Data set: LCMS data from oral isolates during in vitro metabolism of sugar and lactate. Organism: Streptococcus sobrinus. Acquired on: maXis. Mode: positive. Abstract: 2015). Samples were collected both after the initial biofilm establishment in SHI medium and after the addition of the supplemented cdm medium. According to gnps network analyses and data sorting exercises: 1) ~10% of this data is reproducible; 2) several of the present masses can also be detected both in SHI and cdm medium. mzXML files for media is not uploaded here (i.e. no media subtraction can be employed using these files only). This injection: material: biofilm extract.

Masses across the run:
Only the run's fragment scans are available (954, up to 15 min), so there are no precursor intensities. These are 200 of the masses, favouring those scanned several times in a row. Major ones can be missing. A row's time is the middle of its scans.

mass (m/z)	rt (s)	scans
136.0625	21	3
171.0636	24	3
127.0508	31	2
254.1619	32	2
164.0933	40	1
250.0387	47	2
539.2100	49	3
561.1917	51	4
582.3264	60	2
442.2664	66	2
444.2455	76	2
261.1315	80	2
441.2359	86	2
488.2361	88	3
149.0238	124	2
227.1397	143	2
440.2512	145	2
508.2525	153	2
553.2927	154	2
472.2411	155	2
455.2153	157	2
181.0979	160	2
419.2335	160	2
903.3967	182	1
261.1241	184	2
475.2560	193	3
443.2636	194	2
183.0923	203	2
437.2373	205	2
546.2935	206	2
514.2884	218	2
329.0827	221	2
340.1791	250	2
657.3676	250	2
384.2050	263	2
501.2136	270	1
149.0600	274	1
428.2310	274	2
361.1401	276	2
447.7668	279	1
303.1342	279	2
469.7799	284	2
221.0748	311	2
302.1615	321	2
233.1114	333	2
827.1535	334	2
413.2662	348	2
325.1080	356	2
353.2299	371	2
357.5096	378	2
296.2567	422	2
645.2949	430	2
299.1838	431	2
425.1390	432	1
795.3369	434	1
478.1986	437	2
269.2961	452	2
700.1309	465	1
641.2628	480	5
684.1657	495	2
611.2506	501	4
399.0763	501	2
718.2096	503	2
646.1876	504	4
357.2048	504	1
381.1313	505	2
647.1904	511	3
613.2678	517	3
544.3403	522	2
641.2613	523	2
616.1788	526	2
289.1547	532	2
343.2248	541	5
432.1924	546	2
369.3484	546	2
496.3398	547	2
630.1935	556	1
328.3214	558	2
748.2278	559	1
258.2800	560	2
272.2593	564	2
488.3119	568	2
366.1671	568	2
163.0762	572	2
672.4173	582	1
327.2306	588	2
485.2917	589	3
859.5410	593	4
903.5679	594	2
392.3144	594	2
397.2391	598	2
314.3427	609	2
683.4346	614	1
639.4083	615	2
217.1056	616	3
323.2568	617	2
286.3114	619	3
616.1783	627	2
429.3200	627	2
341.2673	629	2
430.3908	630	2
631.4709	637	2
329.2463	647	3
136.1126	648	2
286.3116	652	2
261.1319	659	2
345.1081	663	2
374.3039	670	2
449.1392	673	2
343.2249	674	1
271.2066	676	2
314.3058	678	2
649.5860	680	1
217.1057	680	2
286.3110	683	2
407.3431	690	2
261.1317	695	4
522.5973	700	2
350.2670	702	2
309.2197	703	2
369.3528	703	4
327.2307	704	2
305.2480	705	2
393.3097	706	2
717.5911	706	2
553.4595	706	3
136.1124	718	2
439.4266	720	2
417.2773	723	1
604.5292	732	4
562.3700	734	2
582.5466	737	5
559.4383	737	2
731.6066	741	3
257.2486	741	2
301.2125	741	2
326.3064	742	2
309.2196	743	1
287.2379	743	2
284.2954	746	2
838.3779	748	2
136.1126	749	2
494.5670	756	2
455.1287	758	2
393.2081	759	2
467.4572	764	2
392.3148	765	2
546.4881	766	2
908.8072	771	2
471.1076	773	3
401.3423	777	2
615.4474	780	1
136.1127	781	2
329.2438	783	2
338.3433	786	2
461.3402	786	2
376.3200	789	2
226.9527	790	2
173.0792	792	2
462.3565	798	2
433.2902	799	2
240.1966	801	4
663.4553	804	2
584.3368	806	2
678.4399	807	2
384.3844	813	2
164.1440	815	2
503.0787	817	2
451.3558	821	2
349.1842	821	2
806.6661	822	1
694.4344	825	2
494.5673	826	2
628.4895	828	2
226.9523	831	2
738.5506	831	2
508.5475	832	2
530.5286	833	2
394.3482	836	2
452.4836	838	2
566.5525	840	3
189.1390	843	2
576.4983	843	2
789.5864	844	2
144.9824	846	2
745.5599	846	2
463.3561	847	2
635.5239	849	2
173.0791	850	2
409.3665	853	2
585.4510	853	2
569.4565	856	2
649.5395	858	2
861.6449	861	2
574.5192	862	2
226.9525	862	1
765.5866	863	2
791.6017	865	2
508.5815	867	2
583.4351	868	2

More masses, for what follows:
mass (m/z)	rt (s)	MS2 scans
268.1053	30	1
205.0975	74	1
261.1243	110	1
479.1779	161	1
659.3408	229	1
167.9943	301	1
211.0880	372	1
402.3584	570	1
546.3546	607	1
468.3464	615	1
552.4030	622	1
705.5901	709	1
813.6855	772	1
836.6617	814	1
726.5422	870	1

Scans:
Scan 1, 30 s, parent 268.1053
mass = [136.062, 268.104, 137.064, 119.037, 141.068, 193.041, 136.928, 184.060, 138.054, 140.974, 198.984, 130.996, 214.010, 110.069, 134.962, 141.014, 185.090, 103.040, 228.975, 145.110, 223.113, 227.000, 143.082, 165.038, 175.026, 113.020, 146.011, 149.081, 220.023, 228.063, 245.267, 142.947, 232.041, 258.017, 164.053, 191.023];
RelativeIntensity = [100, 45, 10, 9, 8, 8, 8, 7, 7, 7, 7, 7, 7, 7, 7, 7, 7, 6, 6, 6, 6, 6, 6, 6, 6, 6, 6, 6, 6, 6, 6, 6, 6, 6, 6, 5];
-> Tentatively Adenosine, Nc1ncnc2c1ncn2C1OC(CO)C(O)C1O or a related isomer (C10H13N5O4, [M+H]+). Confidence 0.52.
Fragment ions: m/z 103.040 C4H7O3+; m/z 136.062 C5H6N5+; m/z 138.054 C7H8NO2+; m/z 143.082 C6H11N2O2+; m/z 268.104 precursor

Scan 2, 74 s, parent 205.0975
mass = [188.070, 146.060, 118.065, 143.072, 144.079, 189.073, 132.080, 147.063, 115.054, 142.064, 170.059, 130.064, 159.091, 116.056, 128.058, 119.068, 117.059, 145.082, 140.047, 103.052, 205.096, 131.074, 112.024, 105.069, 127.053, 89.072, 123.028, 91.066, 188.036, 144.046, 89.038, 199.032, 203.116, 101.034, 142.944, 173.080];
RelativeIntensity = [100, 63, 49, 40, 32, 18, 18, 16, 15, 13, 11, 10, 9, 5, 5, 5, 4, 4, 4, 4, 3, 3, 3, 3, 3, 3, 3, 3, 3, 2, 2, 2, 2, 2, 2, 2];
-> [M+H]+ of C11H12N2O2. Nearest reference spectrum Tryptophan, NC(Cc1c[nH]c2ccccc12)C(=O)O; the fit is partial, so an isomer is as likely.
Fragment ions: m/z 115.054 C9H7+; m/z 118.065 C8H8N+; m/z 130.064 C9H8N+; m/z 132.080 C9H10N+; m/z 142.064 C10H8N+; m/z 144.079 C10H10N+; m/z 146.060 C9H8NO+; m/z 159.091 C10H11N2+; m/z 170.059 C11H8NO+; m/z 188.070 C11H10NO2+; m/z 205.096 precursor

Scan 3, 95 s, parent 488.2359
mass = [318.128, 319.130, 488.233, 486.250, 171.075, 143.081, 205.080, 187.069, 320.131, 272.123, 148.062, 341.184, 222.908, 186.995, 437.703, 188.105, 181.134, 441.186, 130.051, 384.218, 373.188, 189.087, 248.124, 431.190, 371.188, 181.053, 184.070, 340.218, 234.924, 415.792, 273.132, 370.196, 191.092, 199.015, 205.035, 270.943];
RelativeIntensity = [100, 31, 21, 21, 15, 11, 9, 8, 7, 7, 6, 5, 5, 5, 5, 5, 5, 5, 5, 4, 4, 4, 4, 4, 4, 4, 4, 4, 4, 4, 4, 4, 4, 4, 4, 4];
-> [M+H]+ of C24H33N5O4S; probably Cc1ncsc1-c1ccc(CNC(=O)C2CC(O)CN2C(=O)C(NC(=O)CN)C(C)(C)C)cc1 or a near isomer. Confidence 0.71.
Fragment ions: m/z 130.051 C5H8NO3+; m/z 143.081 C6H11N2O2+; m/z 171.075 C7H11N2O3+; m/z 181.134 C10H17N2O+; m/z 189.087 C7H13N2O4+; m/z 205.080 C11H13N2S+; m/z 248.124 C13H18N3S+; m/z 272.123 C15H18N3S+; m/z 341.184 C20H25N2O3+; m/z 488.233 precursor

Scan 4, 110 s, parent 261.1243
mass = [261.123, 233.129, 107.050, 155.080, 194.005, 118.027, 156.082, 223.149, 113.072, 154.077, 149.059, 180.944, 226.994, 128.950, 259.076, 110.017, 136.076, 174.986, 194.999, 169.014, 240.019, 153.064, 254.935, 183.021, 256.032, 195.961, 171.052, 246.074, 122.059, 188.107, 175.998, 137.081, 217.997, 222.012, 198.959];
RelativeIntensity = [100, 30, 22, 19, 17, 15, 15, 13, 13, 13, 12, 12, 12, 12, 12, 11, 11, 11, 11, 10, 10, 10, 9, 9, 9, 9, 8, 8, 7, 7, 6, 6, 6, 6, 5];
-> Tentatively cyclo(tyrosyl-prolyl), O=C1NC(Cc2ccc(O)cc2)C(=O)N2CCCC12 or a related isomer (C14H16N2O3, [M+H]+).

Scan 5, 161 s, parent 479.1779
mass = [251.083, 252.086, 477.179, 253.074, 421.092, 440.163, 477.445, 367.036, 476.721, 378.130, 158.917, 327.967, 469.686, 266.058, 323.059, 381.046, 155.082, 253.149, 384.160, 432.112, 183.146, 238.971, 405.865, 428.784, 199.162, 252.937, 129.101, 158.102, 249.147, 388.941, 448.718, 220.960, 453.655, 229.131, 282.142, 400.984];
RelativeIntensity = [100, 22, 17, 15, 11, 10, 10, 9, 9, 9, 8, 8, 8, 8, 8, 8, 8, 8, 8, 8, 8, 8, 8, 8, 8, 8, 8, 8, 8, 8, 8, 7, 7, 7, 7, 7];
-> Tentatively cyclo(methionylpropyl), CSCCC1NC(=O)C2CCCN2C1=O or a related isomer (C10H16N2O2S, [2M+Na]+). Another ion of the same compound would help confirm this. Confidence 0.54.
Fragment ions: m/z 129.101 C6H13N2O+; m/z 158.917 C2NaO3S2+; m/z 183.146 C8H20N2NaO+; m/z 421.092 C16H22N4NaO4S2+

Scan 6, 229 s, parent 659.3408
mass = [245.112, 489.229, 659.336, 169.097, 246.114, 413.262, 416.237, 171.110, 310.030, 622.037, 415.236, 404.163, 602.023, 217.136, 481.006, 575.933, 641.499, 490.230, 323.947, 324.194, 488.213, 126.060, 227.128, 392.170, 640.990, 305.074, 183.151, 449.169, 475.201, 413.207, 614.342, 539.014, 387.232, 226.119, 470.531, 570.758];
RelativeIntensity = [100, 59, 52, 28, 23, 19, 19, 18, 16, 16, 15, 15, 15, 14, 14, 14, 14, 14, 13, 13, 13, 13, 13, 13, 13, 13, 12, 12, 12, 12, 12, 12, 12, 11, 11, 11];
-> Tentatively CC(NC(=O)C(N)C(C)C)C(=O)N1CCCC1C(=O)NC(Cc1ccccc1)C(=O)N1CCCC1C(=O)NC(CCC(=O)O)C(=O)O or a related isomer (C32H46N6O9, [M+H]+). A better scan would help confirm this. Confidence 0.70.
Fragment ions: m/z 169.097 C8H13N2O2+; m/z 183.151 C10H19N2O+; m/z 226.119 C10H16N3O3+; m/z 404.163 C16H26N3O9+; m/z 449.169 C20H25N4O8+; m/z 488.213 C23H30N5O7+; m/z 659.336 precursor

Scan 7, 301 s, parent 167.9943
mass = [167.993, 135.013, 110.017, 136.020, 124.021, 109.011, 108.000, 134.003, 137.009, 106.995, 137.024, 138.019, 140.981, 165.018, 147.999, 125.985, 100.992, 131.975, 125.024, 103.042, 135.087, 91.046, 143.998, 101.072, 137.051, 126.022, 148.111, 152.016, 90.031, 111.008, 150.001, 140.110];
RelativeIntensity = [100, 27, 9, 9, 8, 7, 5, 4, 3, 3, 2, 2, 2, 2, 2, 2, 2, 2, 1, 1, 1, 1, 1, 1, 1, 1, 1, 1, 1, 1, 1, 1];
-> Likely 2-Mercaptobenzothiazole, Sc1nc2ccccc2s1 (C7H5NS2, [M+H]+). Confidence 0.88.
Ranked candidates for C7H5NS2 [M+H]+: 0.88 2-Mercaptobenzothiazole, Sc1nc2ccccc2s1; 0.12 none of these
Fragment ions: m/z 109.011 C6H5S+; m/z 124.021 C6H6NS+; m/z 136.020 C7H6NS+; m/z 140.981 C6H5S2+; m/z 167.993 precursor

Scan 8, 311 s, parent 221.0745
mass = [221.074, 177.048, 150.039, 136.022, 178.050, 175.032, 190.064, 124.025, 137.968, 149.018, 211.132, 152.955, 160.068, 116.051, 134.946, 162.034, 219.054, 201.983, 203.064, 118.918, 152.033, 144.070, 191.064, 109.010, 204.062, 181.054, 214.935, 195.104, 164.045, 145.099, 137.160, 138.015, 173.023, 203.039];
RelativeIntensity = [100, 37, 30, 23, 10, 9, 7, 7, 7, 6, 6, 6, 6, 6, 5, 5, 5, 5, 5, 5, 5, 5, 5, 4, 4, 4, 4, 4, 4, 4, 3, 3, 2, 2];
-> Likely 2-(4-Morpholinyl)benzothiazole, c1ccc2sc(N3CCOCC3)nc2c1 (C11H12N2OS, [M+H]+). Confidence 0.80.
Ranked candidates for C11H12N2OS [M+H]+: 0.80 2-(4-Morpholinyl)benzothiazole, c1ccc2sc(N3CCOCC3)nc2c1; 0.20 none of these
Fragment ions: m/z 109.010 C6H5S+; m/z 136.022 C7H6NS+ (piece *c1nc2ccccc2s1); m/z 149.018 C7H5N2S+; m/z 150.039 C8H8NS+; m/z 175.032 C9H7N2S+; m/z 177.048 C9H9N2S+; m/z 191.064 C10H11N2S+; m/z 203.064 C11H11N2S+; m/z 221.074 precursor

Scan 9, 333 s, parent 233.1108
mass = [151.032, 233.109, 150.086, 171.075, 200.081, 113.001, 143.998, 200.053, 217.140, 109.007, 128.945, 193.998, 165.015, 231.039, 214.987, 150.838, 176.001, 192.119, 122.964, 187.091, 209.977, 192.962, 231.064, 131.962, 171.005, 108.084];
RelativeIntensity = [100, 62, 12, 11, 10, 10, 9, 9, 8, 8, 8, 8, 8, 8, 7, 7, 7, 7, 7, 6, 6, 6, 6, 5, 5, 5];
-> Likely N-Cyclohexyl-1,3-benzothiazol-2-amine, c1ccc2sc(NC3CCCCC3)nc2c1 (C13H16N2S, [M+H]+). A better scan would help confirm this. Confidence 0.71.
Ranked candidates for C13H16N2S [M+H]+: 0.71 N-Cyclohexyl-1,3-benzothiazol-2-amine, c1ccc2sc(NC3CCCCC3)nc2c1; 0.29 none of these
Fragment ions: m/z 151.032 C7H7N2S+ (piece *Nc1nc2ccccc2s1); m/z 233.109 precursor

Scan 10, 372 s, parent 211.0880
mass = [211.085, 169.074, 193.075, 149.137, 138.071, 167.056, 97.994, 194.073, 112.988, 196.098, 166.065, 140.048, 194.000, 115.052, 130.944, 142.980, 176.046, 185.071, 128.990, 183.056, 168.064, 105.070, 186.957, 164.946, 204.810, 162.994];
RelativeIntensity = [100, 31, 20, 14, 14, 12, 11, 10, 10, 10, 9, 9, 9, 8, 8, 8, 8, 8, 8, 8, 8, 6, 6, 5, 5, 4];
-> Tentatively 1-acetyl beta carboline, CC(=O)c1nccc2c1[nH]c1ccccc12 or a related isomer (C13H10N2O, [M+H]+).

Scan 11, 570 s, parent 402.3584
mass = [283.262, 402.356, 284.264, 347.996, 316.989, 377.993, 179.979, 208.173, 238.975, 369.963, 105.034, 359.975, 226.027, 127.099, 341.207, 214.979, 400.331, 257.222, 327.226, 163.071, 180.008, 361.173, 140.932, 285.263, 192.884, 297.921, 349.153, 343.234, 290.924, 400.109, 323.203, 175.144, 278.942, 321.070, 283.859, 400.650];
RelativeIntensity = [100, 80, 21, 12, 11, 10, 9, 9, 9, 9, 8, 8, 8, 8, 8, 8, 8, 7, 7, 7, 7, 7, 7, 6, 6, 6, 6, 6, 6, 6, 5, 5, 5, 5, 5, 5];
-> Tentatively 2-hexadecanoyloxyethyl-bis(2-hydroxyethyl)-methylazanium, CCCCCCCCCCCCCCCC(=O)OCC[N+](C)(CCO)CCO or a related isomer (C23H48NO4, [M]+). A better scan would help confirm this. Confidence 0.64.
Fragment ions: m/z 105.034 C7H5O+; m/z 283.262 C18H35O2+; m/z 402.356 precursor

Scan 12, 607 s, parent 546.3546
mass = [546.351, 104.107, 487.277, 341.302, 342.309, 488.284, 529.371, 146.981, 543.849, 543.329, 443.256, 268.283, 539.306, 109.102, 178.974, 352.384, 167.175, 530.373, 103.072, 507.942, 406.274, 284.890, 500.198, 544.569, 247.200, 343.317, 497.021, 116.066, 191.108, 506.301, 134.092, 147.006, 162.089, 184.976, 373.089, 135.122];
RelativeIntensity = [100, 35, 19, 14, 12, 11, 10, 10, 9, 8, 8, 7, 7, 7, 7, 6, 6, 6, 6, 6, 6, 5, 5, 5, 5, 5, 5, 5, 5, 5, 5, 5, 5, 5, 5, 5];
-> Tentatively the lipid LPC 18:0 (C26H54NO7P, [M+Na]+). Confidence 0.65.
Fragment ions: m/z 104.107 C5H14NO+; m/z 109.102 C8H13+; m/z 146.981 C2H5NaO4P+; m/z 178.974 C4H4O6P+; m/z 191.108 C12H15O2+; m/z 341.302 C21H41O3+; m/z 343.317 C21H43O3+; m/z 487.277 C23H45NaO7P+; m/z 546.351 precursor

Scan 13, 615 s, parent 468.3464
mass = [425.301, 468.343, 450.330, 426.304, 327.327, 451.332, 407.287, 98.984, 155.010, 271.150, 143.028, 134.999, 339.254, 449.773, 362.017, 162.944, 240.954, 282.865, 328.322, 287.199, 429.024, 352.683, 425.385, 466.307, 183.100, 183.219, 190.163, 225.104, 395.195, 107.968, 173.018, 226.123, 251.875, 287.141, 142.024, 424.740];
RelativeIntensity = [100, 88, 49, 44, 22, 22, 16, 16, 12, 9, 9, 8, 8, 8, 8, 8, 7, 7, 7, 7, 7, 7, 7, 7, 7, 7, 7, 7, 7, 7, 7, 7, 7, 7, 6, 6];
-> Tentatively the lipid LPE O-18:0 (C23H50NO6P, [M+H]+). A better scan would help confirm this. Confidence 0.69.
Fragment ions: m/z 98.984 H4O4P+; m/z 155.010 C3H8O5P+; m/z 183.100 C10H15O3+; m/z 327.327 C21H43O2+; m/z 328.322 C20H42NO2+; m/z 407.287 C21H44O5P+; m/z 425.301 C21H46O6P+; m/z 450.330 C23H49NO5P+; m/z 468.343 precursor

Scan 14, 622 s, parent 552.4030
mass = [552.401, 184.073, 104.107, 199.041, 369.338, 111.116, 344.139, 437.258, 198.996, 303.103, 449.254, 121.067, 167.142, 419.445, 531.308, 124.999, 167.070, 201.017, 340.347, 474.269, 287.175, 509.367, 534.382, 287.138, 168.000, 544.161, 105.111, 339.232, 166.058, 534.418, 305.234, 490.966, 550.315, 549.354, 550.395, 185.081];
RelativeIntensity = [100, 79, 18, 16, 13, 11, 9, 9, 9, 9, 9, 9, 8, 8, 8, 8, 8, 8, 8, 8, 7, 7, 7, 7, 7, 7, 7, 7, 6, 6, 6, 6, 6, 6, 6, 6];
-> Level 3: LPC 20:0 | C28H58NO7P | [M+H]+.
Fragment ions: m/z 104.107 C5H14NO+; m/z 111.116 C8H15+; m/z 124.999 C2H6O4P+; m/z 167.070 C9H11O3+; m/z 167.142 C11H19O+; m/z 184.073 C5H15NO4P+; m/z 185.081 C9H13O4+; m/z 287.138 C14H24O4P+; m/z 287.175 C15H28O3P+; m/z 339.232 C16H36O5P+; m/z 369.338 C23H45O3+; m/z 552.401 precursor

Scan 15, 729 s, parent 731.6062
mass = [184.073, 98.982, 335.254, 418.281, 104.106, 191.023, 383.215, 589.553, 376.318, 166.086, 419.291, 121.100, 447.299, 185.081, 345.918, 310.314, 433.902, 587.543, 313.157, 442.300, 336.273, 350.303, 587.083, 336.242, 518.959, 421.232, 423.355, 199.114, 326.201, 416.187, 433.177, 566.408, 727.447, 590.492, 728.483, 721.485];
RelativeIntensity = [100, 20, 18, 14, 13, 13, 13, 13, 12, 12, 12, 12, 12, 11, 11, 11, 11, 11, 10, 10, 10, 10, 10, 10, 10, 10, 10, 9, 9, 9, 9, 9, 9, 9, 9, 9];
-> Fragments are those of a sphingomyelin. Mass fits SM 36:1;O2, C41H83N2O6P, as [M+H]+.
Fragment ions: m/z 98.982 H4O4P+; m/z 104.106 C5H14NO+; m/z 121.100 C9H13+; m/z 166.086 C9H12NO2+; m/z 350.303 C22H40NO2+; m/z 419.291 C22H44O5P+; m/z 447.299 C22H44N2O5P+; m/z 590.492 C33H69NO5P+

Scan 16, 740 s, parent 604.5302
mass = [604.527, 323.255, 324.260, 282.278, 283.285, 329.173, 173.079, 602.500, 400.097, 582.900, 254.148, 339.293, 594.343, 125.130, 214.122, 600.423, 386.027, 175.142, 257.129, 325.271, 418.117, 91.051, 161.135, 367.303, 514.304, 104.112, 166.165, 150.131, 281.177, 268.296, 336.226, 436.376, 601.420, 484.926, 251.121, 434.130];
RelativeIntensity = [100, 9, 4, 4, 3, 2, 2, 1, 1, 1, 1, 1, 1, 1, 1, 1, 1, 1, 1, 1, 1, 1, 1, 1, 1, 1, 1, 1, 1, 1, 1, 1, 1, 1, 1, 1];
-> Tentatively the lipid Cer 36:1;O3 (C36H71NO4, [M+Na]+). Another ion of the same compound would help confirm this. Confidence 0.67.
Fragment ions: m/z 268.296 C18H38N+; m/z 282.278 C18H36NO+; m/z 604.527 precursor

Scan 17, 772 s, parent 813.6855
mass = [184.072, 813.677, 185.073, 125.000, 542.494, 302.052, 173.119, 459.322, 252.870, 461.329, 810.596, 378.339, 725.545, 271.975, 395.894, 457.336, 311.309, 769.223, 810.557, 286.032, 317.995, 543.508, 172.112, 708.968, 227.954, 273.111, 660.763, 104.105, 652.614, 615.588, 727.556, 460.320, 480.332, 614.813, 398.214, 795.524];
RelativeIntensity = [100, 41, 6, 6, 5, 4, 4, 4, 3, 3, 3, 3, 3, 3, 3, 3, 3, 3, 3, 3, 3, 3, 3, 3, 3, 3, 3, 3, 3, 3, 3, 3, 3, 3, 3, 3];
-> [M+H]+ of SM 42:2;O2, C47H93N2O6P (rule-based lipid annotation).
Fragment ions: m/z 125.000 C2H6O4P+; m/z 184.072 C5H15NO4P+; m/z 813.677 precursor

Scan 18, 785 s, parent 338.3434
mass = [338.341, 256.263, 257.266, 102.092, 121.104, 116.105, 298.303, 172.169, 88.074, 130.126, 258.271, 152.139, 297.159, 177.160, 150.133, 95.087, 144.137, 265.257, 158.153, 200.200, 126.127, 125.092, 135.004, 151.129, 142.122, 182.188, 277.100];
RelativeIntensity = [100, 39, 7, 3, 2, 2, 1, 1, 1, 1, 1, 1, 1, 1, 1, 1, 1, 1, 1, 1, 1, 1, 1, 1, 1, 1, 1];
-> [M+H]+ of C22H43NO; probably N-cyclohexylhexadecanamide, CCCCCCCCCCCCCCCC(=O)NC1CCCCC1 or a near isomer. Confidence 0.71.
Fragment ions: m/z 102.092 C5H12NO+; m/z 256.263 C16H34NO+; m/z 338.341 precursor

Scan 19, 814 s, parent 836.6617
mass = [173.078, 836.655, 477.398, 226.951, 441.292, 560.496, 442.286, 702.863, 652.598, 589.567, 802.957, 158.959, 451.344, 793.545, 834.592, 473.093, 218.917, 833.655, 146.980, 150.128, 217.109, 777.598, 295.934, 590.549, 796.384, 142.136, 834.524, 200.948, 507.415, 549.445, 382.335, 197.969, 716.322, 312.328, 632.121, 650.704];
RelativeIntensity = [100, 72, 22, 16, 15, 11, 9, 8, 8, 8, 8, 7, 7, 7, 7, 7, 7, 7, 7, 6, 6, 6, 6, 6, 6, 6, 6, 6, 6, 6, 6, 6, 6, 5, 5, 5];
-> Tentatively the lipid HexCer 41:1;O3 (C47H91NO9, [M+Na]+). Another ion of the same compound would help confirm this. Confidence 0.66.
Fragment ions: m/z 150.128 C10H16N+; m/z 312.328 C20H42NO+; m/z 382.335 C23H44NO3+; m/z 451.344 C27H47O5+; m/z 477.398 C30H53O4+; m/z 836.655 precursor

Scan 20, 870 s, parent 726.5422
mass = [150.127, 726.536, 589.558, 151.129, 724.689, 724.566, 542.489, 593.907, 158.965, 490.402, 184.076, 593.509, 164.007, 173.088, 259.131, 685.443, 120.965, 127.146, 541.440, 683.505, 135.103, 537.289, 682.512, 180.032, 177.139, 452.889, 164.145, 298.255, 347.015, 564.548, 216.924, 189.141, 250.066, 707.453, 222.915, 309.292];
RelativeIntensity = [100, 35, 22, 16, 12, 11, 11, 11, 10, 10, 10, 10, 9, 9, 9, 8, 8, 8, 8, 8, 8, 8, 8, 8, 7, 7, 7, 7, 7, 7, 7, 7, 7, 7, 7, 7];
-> Tentatively the lipid LPE 34:1 (C39H78NO7P, [M+Na]+). Another ion of the same compound would help confirm this. Confidence 0.70.
Fragment ions: m/z 127.146 C9H19+; m/z 150.127 C10H16N+; m/z 164.007 C2H8NNaO4P+; m/z 184.076 C12H10NO+; m/z 298.255 C21H32N+; m/z 490.402 C27H57NO4P+; m/z 589.558 C37H74NaO3+; m/z 726.536 precursor

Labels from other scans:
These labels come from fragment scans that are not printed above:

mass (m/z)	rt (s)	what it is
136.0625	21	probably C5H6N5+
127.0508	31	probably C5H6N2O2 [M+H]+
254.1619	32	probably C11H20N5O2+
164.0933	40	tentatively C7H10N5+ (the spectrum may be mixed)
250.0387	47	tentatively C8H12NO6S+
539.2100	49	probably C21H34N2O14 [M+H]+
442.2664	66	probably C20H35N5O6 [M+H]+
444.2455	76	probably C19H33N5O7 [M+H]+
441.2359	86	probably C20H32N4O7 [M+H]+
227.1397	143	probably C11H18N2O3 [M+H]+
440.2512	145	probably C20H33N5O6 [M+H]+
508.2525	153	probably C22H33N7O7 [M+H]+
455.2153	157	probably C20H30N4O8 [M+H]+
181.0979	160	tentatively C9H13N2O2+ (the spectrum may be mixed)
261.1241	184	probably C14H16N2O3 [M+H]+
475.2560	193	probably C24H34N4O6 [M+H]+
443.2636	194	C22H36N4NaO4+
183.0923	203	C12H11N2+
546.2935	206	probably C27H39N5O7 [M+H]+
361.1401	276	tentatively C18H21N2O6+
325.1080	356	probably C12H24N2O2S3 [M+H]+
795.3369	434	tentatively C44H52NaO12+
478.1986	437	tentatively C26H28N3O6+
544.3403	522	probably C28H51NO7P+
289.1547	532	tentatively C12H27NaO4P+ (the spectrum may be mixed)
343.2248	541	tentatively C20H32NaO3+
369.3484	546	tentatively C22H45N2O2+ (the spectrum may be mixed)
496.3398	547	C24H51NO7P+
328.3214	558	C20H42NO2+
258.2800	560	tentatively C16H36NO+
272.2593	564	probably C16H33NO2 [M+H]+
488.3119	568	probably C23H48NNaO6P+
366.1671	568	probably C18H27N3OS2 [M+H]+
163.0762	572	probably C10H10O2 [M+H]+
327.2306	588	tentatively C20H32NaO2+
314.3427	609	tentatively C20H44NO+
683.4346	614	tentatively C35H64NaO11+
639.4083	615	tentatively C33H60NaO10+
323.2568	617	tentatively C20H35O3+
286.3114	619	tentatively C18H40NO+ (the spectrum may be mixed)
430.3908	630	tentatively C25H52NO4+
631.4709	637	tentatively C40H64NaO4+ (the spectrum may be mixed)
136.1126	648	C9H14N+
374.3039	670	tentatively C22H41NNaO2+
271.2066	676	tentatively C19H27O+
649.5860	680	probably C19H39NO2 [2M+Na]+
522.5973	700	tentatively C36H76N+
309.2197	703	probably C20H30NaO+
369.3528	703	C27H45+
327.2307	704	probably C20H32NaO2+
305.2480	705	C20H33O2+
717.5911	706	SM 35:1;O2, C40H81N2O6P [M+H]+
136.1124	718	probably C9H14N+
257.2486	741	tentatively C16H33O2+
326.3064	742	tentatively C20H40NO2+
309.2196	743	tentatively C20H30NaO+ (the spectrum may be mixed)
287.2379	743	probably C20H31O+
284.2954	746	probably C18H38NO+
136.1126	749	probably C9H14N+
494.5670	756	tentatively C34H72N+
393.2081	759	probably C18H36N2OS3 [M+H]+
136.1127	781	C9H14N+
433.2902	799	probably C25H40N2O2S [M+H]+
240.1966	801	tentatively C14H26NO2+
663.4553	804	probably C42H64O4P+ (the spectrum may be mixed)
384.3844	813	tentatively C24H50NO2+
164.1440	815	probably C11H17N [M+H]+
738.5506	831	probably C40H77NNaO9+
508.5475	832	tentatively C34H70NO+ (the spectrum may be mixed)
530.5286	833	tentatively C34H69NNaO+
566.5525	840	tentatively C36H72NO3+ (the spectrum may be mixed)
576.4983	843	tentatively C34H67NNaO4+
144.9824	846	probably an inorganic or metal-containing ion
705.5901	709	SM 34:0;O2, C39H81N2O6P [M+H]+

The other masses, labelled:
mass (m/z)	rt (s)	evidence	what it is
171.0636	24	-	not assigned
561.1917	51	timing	probably [M+Na]+ of the molecule that gives 539.2100 (C21H34N2O14)
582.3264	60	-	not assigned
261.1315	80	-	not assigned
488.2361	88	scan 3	likely Cc1ncsc1-c1ccc(CNC(=O)C2CC(O)CN2C(=O)C(NC(=O)CN)C(C)(C)C)cc1 or an isomer, C24H33N5O4S [M+H]+
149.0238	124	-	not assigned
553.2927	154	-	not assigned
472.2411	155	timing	probably [M+NH4]+ of the molecule that gives 455.2153 (C20H30N4O8)
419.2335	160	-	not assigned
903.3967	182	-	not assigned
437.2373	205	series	likely an ethoxylated polymer, in a series with steps of C2H4O
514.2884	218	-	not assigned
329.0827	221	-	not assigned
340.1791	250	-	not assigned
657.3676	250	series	likely an ethoxylated polymer, in a series with steps of C2H4O
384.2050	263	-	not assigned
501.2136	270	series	likely an ethoxylated polymer, in a series with steps of C2H4O
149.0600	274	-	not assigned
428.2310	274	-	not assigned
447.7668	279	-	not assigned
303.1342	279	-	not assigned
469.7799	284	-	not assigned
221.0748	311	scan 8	likely 2-(4-Morpholinyl)benzothiazole, C11H12N2OS [M+H]+, usually a lab contaminant
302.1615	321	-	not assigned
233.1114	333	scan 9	likely N-Cyclohexyl-1,3-benzothiazol-2-amine, C13H16N2S [M+H]+, usually a lab contaminant
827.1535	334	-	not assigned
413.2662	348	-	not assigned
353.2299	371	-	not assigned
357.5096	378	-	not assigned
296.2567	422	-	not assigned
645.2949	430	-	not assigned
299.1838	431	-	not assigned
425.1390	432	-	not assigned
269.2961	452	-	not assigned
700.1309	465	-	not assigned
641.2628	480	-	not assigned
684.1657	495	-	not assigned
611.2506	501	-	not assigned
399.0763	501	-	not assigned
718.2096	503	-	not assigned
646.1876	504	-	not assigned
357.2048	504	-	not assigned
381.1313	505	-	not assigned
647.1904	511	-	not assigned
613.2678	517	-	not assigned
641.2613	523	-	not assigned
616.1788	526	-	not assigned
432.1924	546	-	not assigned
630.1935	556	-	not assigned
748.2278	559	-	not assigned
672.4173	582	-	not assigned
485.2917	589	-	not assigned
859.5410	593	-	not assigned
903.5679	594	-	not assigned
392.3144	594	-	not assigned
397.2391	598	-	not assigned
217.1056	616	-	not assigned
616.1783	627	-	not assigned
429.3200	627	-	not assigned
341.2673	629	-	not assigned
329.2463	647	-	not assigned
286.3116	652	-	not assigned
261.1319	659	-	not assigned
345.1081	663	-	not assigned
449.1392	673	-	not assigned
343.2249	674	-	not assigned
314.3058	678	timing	probably [M+H]+ of the molecule that gives 649.5860 (C19H39NO2)
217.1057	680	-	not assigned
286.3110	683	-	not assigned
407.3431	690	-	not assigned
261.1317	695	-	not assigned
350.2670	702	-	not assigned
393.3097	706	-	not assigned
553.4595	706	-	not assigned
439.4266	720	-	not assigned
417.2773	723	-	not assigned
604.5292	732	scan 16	tentatively Cer 36:1;O3, C36H71NO4 [M+Na]+
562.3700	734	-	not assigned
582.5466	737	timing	probably [M+H]+ of the molecule that gives 604.5292 (tentatively Cer 36:1;O3)
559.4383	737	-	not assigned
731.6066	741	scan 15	SM 36:1;O2, C41H83N2O6P [M+H]+
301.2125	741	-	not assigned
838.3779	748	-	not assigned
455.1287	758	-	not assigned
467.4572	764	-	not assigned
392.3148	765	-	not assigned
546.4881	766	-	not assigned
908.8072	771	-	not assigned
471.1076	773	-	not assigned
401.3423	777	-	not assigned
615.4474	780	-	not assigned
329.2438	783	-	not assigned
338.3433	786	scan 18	likely N-cyclohexylhexadecanamide or an isomer, C22H43NO [M+H]+, usually a lab contaminant
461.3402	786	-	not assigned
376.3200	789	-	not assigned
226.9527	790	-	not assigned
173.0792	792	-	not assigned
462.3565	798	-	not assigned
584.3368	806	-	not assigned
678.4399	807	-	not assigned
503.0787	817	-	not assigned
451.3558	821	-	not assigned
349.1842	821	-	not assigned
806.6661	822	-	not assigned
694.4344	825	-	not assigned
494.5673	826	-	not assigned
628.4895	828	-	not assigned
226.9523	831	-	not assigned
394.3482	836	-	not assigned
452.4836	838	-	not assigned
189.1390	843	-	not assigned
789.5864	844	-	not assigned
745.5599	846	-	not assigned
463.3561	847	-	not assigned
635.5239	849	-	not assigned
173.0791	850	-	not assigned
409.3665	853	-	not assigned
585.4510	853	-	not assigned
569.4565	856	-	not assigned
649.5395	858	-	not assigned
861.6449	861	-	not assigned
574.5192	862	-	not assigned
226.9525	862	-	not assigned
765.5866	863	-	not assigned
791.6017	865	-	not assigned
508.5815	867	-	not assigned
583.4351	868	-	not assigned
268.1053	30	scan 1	tentatively Adenosine or an isomer, C10H13N5O4 [M+H]+
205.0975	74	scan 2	tentatively Tryptophan or an isomer, C11H12N2O2 [M+H]+
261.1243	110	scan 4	tentatively cyclo(tyrosyl-prolyl) or an isomer, C14H16N2O3 [M+H]+
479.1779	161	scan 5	tentatively cyclo(methionylpropyl) or an isomer, C10H16N2O2S [2M+Na]+
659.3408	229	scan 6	tentatively CC(NC(=O)C(N)C(C)C)C(=O)N1CCCC1C(=O)NC(Cc1ccccc1)C(=O)N1CCCC1C(=O)NC(CCC(=O)O)C(=O)O or an isomer, C32H46N6O9 [M+H]+
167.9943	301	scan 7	likely 2-Mercaptobenzothiazole, C7H5NS2 [M+H]+, usually a lab contaminant
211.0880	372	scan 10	tentatively 1-acetyl beta carboline or an isomer, C13H10N2O [M+H]+
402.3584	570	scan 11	tentatively 2-hexadecanoyloxyethyl-bis(2-hydroxyethyl)-methylazanium or an isomer, C23H48NO4 [M]+, usually a lab contaminant
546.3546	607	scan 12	tentatively LPC 18:0, C26H54NO7P [M+Na]+
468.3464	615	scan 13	tentatively LPE O-18:0, C23H50NO6P [M+H]+
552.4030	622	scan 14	LPC 20:0, C28H58NO7P [M+H]+
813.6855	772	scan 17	SM 42:2;O2, C47H93N2O6P [M+H]+
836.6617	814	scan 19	tentatively HexCer 41:1;O3, C47H91NO9 [M+Na]+
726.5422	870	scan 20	tentatively LPE 34:1, C39H78NO7P [M+Na]+

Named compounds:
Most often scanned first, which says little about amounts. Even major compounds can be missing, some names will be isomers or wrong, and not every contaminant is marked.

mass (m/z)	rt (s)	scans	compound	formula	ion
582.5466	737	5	tentatively Cer 36:1;O3	C36H71NO4	probably [M+H]+
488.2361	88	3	likely Cc1ncsc1-c1ccc(CNC(=O)C2CC(O)CN2C(=O)C(NC(=O)CN)C(C)(C)C)cc1 or an isomer	C24H33N5O4S	[M+H]+
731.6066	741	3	SM 36:1;O2	C41H83N2O6P	[M+H]+
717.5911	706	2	SM 35:1;O2	C40H81N2O6P	[M+H]+
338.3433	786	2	likely N-cyclohexylhexadecanamide or an isomer, usually a lab contaminant	C22H43NO	[M+H]+
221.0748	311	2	likely 2-(4-Morpholinyl)benzothiazole, usually a lab contaminant	C11H12N2OS	[M+H]+
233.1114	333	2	likely N-Cyclohexyl-1,3-benzothiazol-2-amine, usually a lab contaminant	C13H16N2S	[M+H]+
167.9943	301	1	likely 2-Mercaptobenzothiazole, usually a lab contaminant	C7H5NS2	[M+H]+
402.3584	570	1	tentatively 2-hexadecanoyloxyethyl-bis(2-hydroxyethyl)-methylazanium or an isomer, usually a lab contaminant	C23H48NO4	[M]+
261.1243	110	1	tentatively cyclo(tyrosyl-prolyl) or an isomer	C14H16N2O3	[M+H]+
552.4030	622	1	LPC 20:0	C28H58NO7P	[M+H]+
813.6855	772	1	SM 42:2;O2	C47H93N2O6P	[M+H]+
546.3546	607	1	tentatively LPC 18:0	C26H54NO7P	[M+Na]+
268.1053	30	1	tentatively Adenosine or an isomer	C10H13N5O4	[M+H]+
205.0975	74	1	tentatively Tryptophan or an isomer	C11H12N2O2	[M+H]+
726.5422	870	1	tentatively LPE 34:1	C39H78NO7P	[M+Na]+
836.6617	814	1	tentatively HexCer 41:1;O3	C47H91NO9	[M+Na]+
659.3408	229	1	tentatively CC(NC(=O)C(N)C(C)C)C(=O)N1CCCC1C(=O)NC(Cc1ccccc1)C(=O)N1CCCC1C(=O)NC(CCC(=O)O)C(=O)O or an isomer	C32H46N6O9	[M+H]+
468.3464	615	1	tentatively LPE O-18:0	C23H50NO6P	[M+H]+
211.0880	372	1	tentatively 1-acetyl beta carboline or an isomer	C13H10N2O	[M+H]+
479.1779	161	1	tentatively cyclo(methionylpropyl) or an isomer	C10H16N2O2S	[2M+Na]+
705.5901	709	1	SM 34:0;O2	C39H81N2O6P	[M+H]+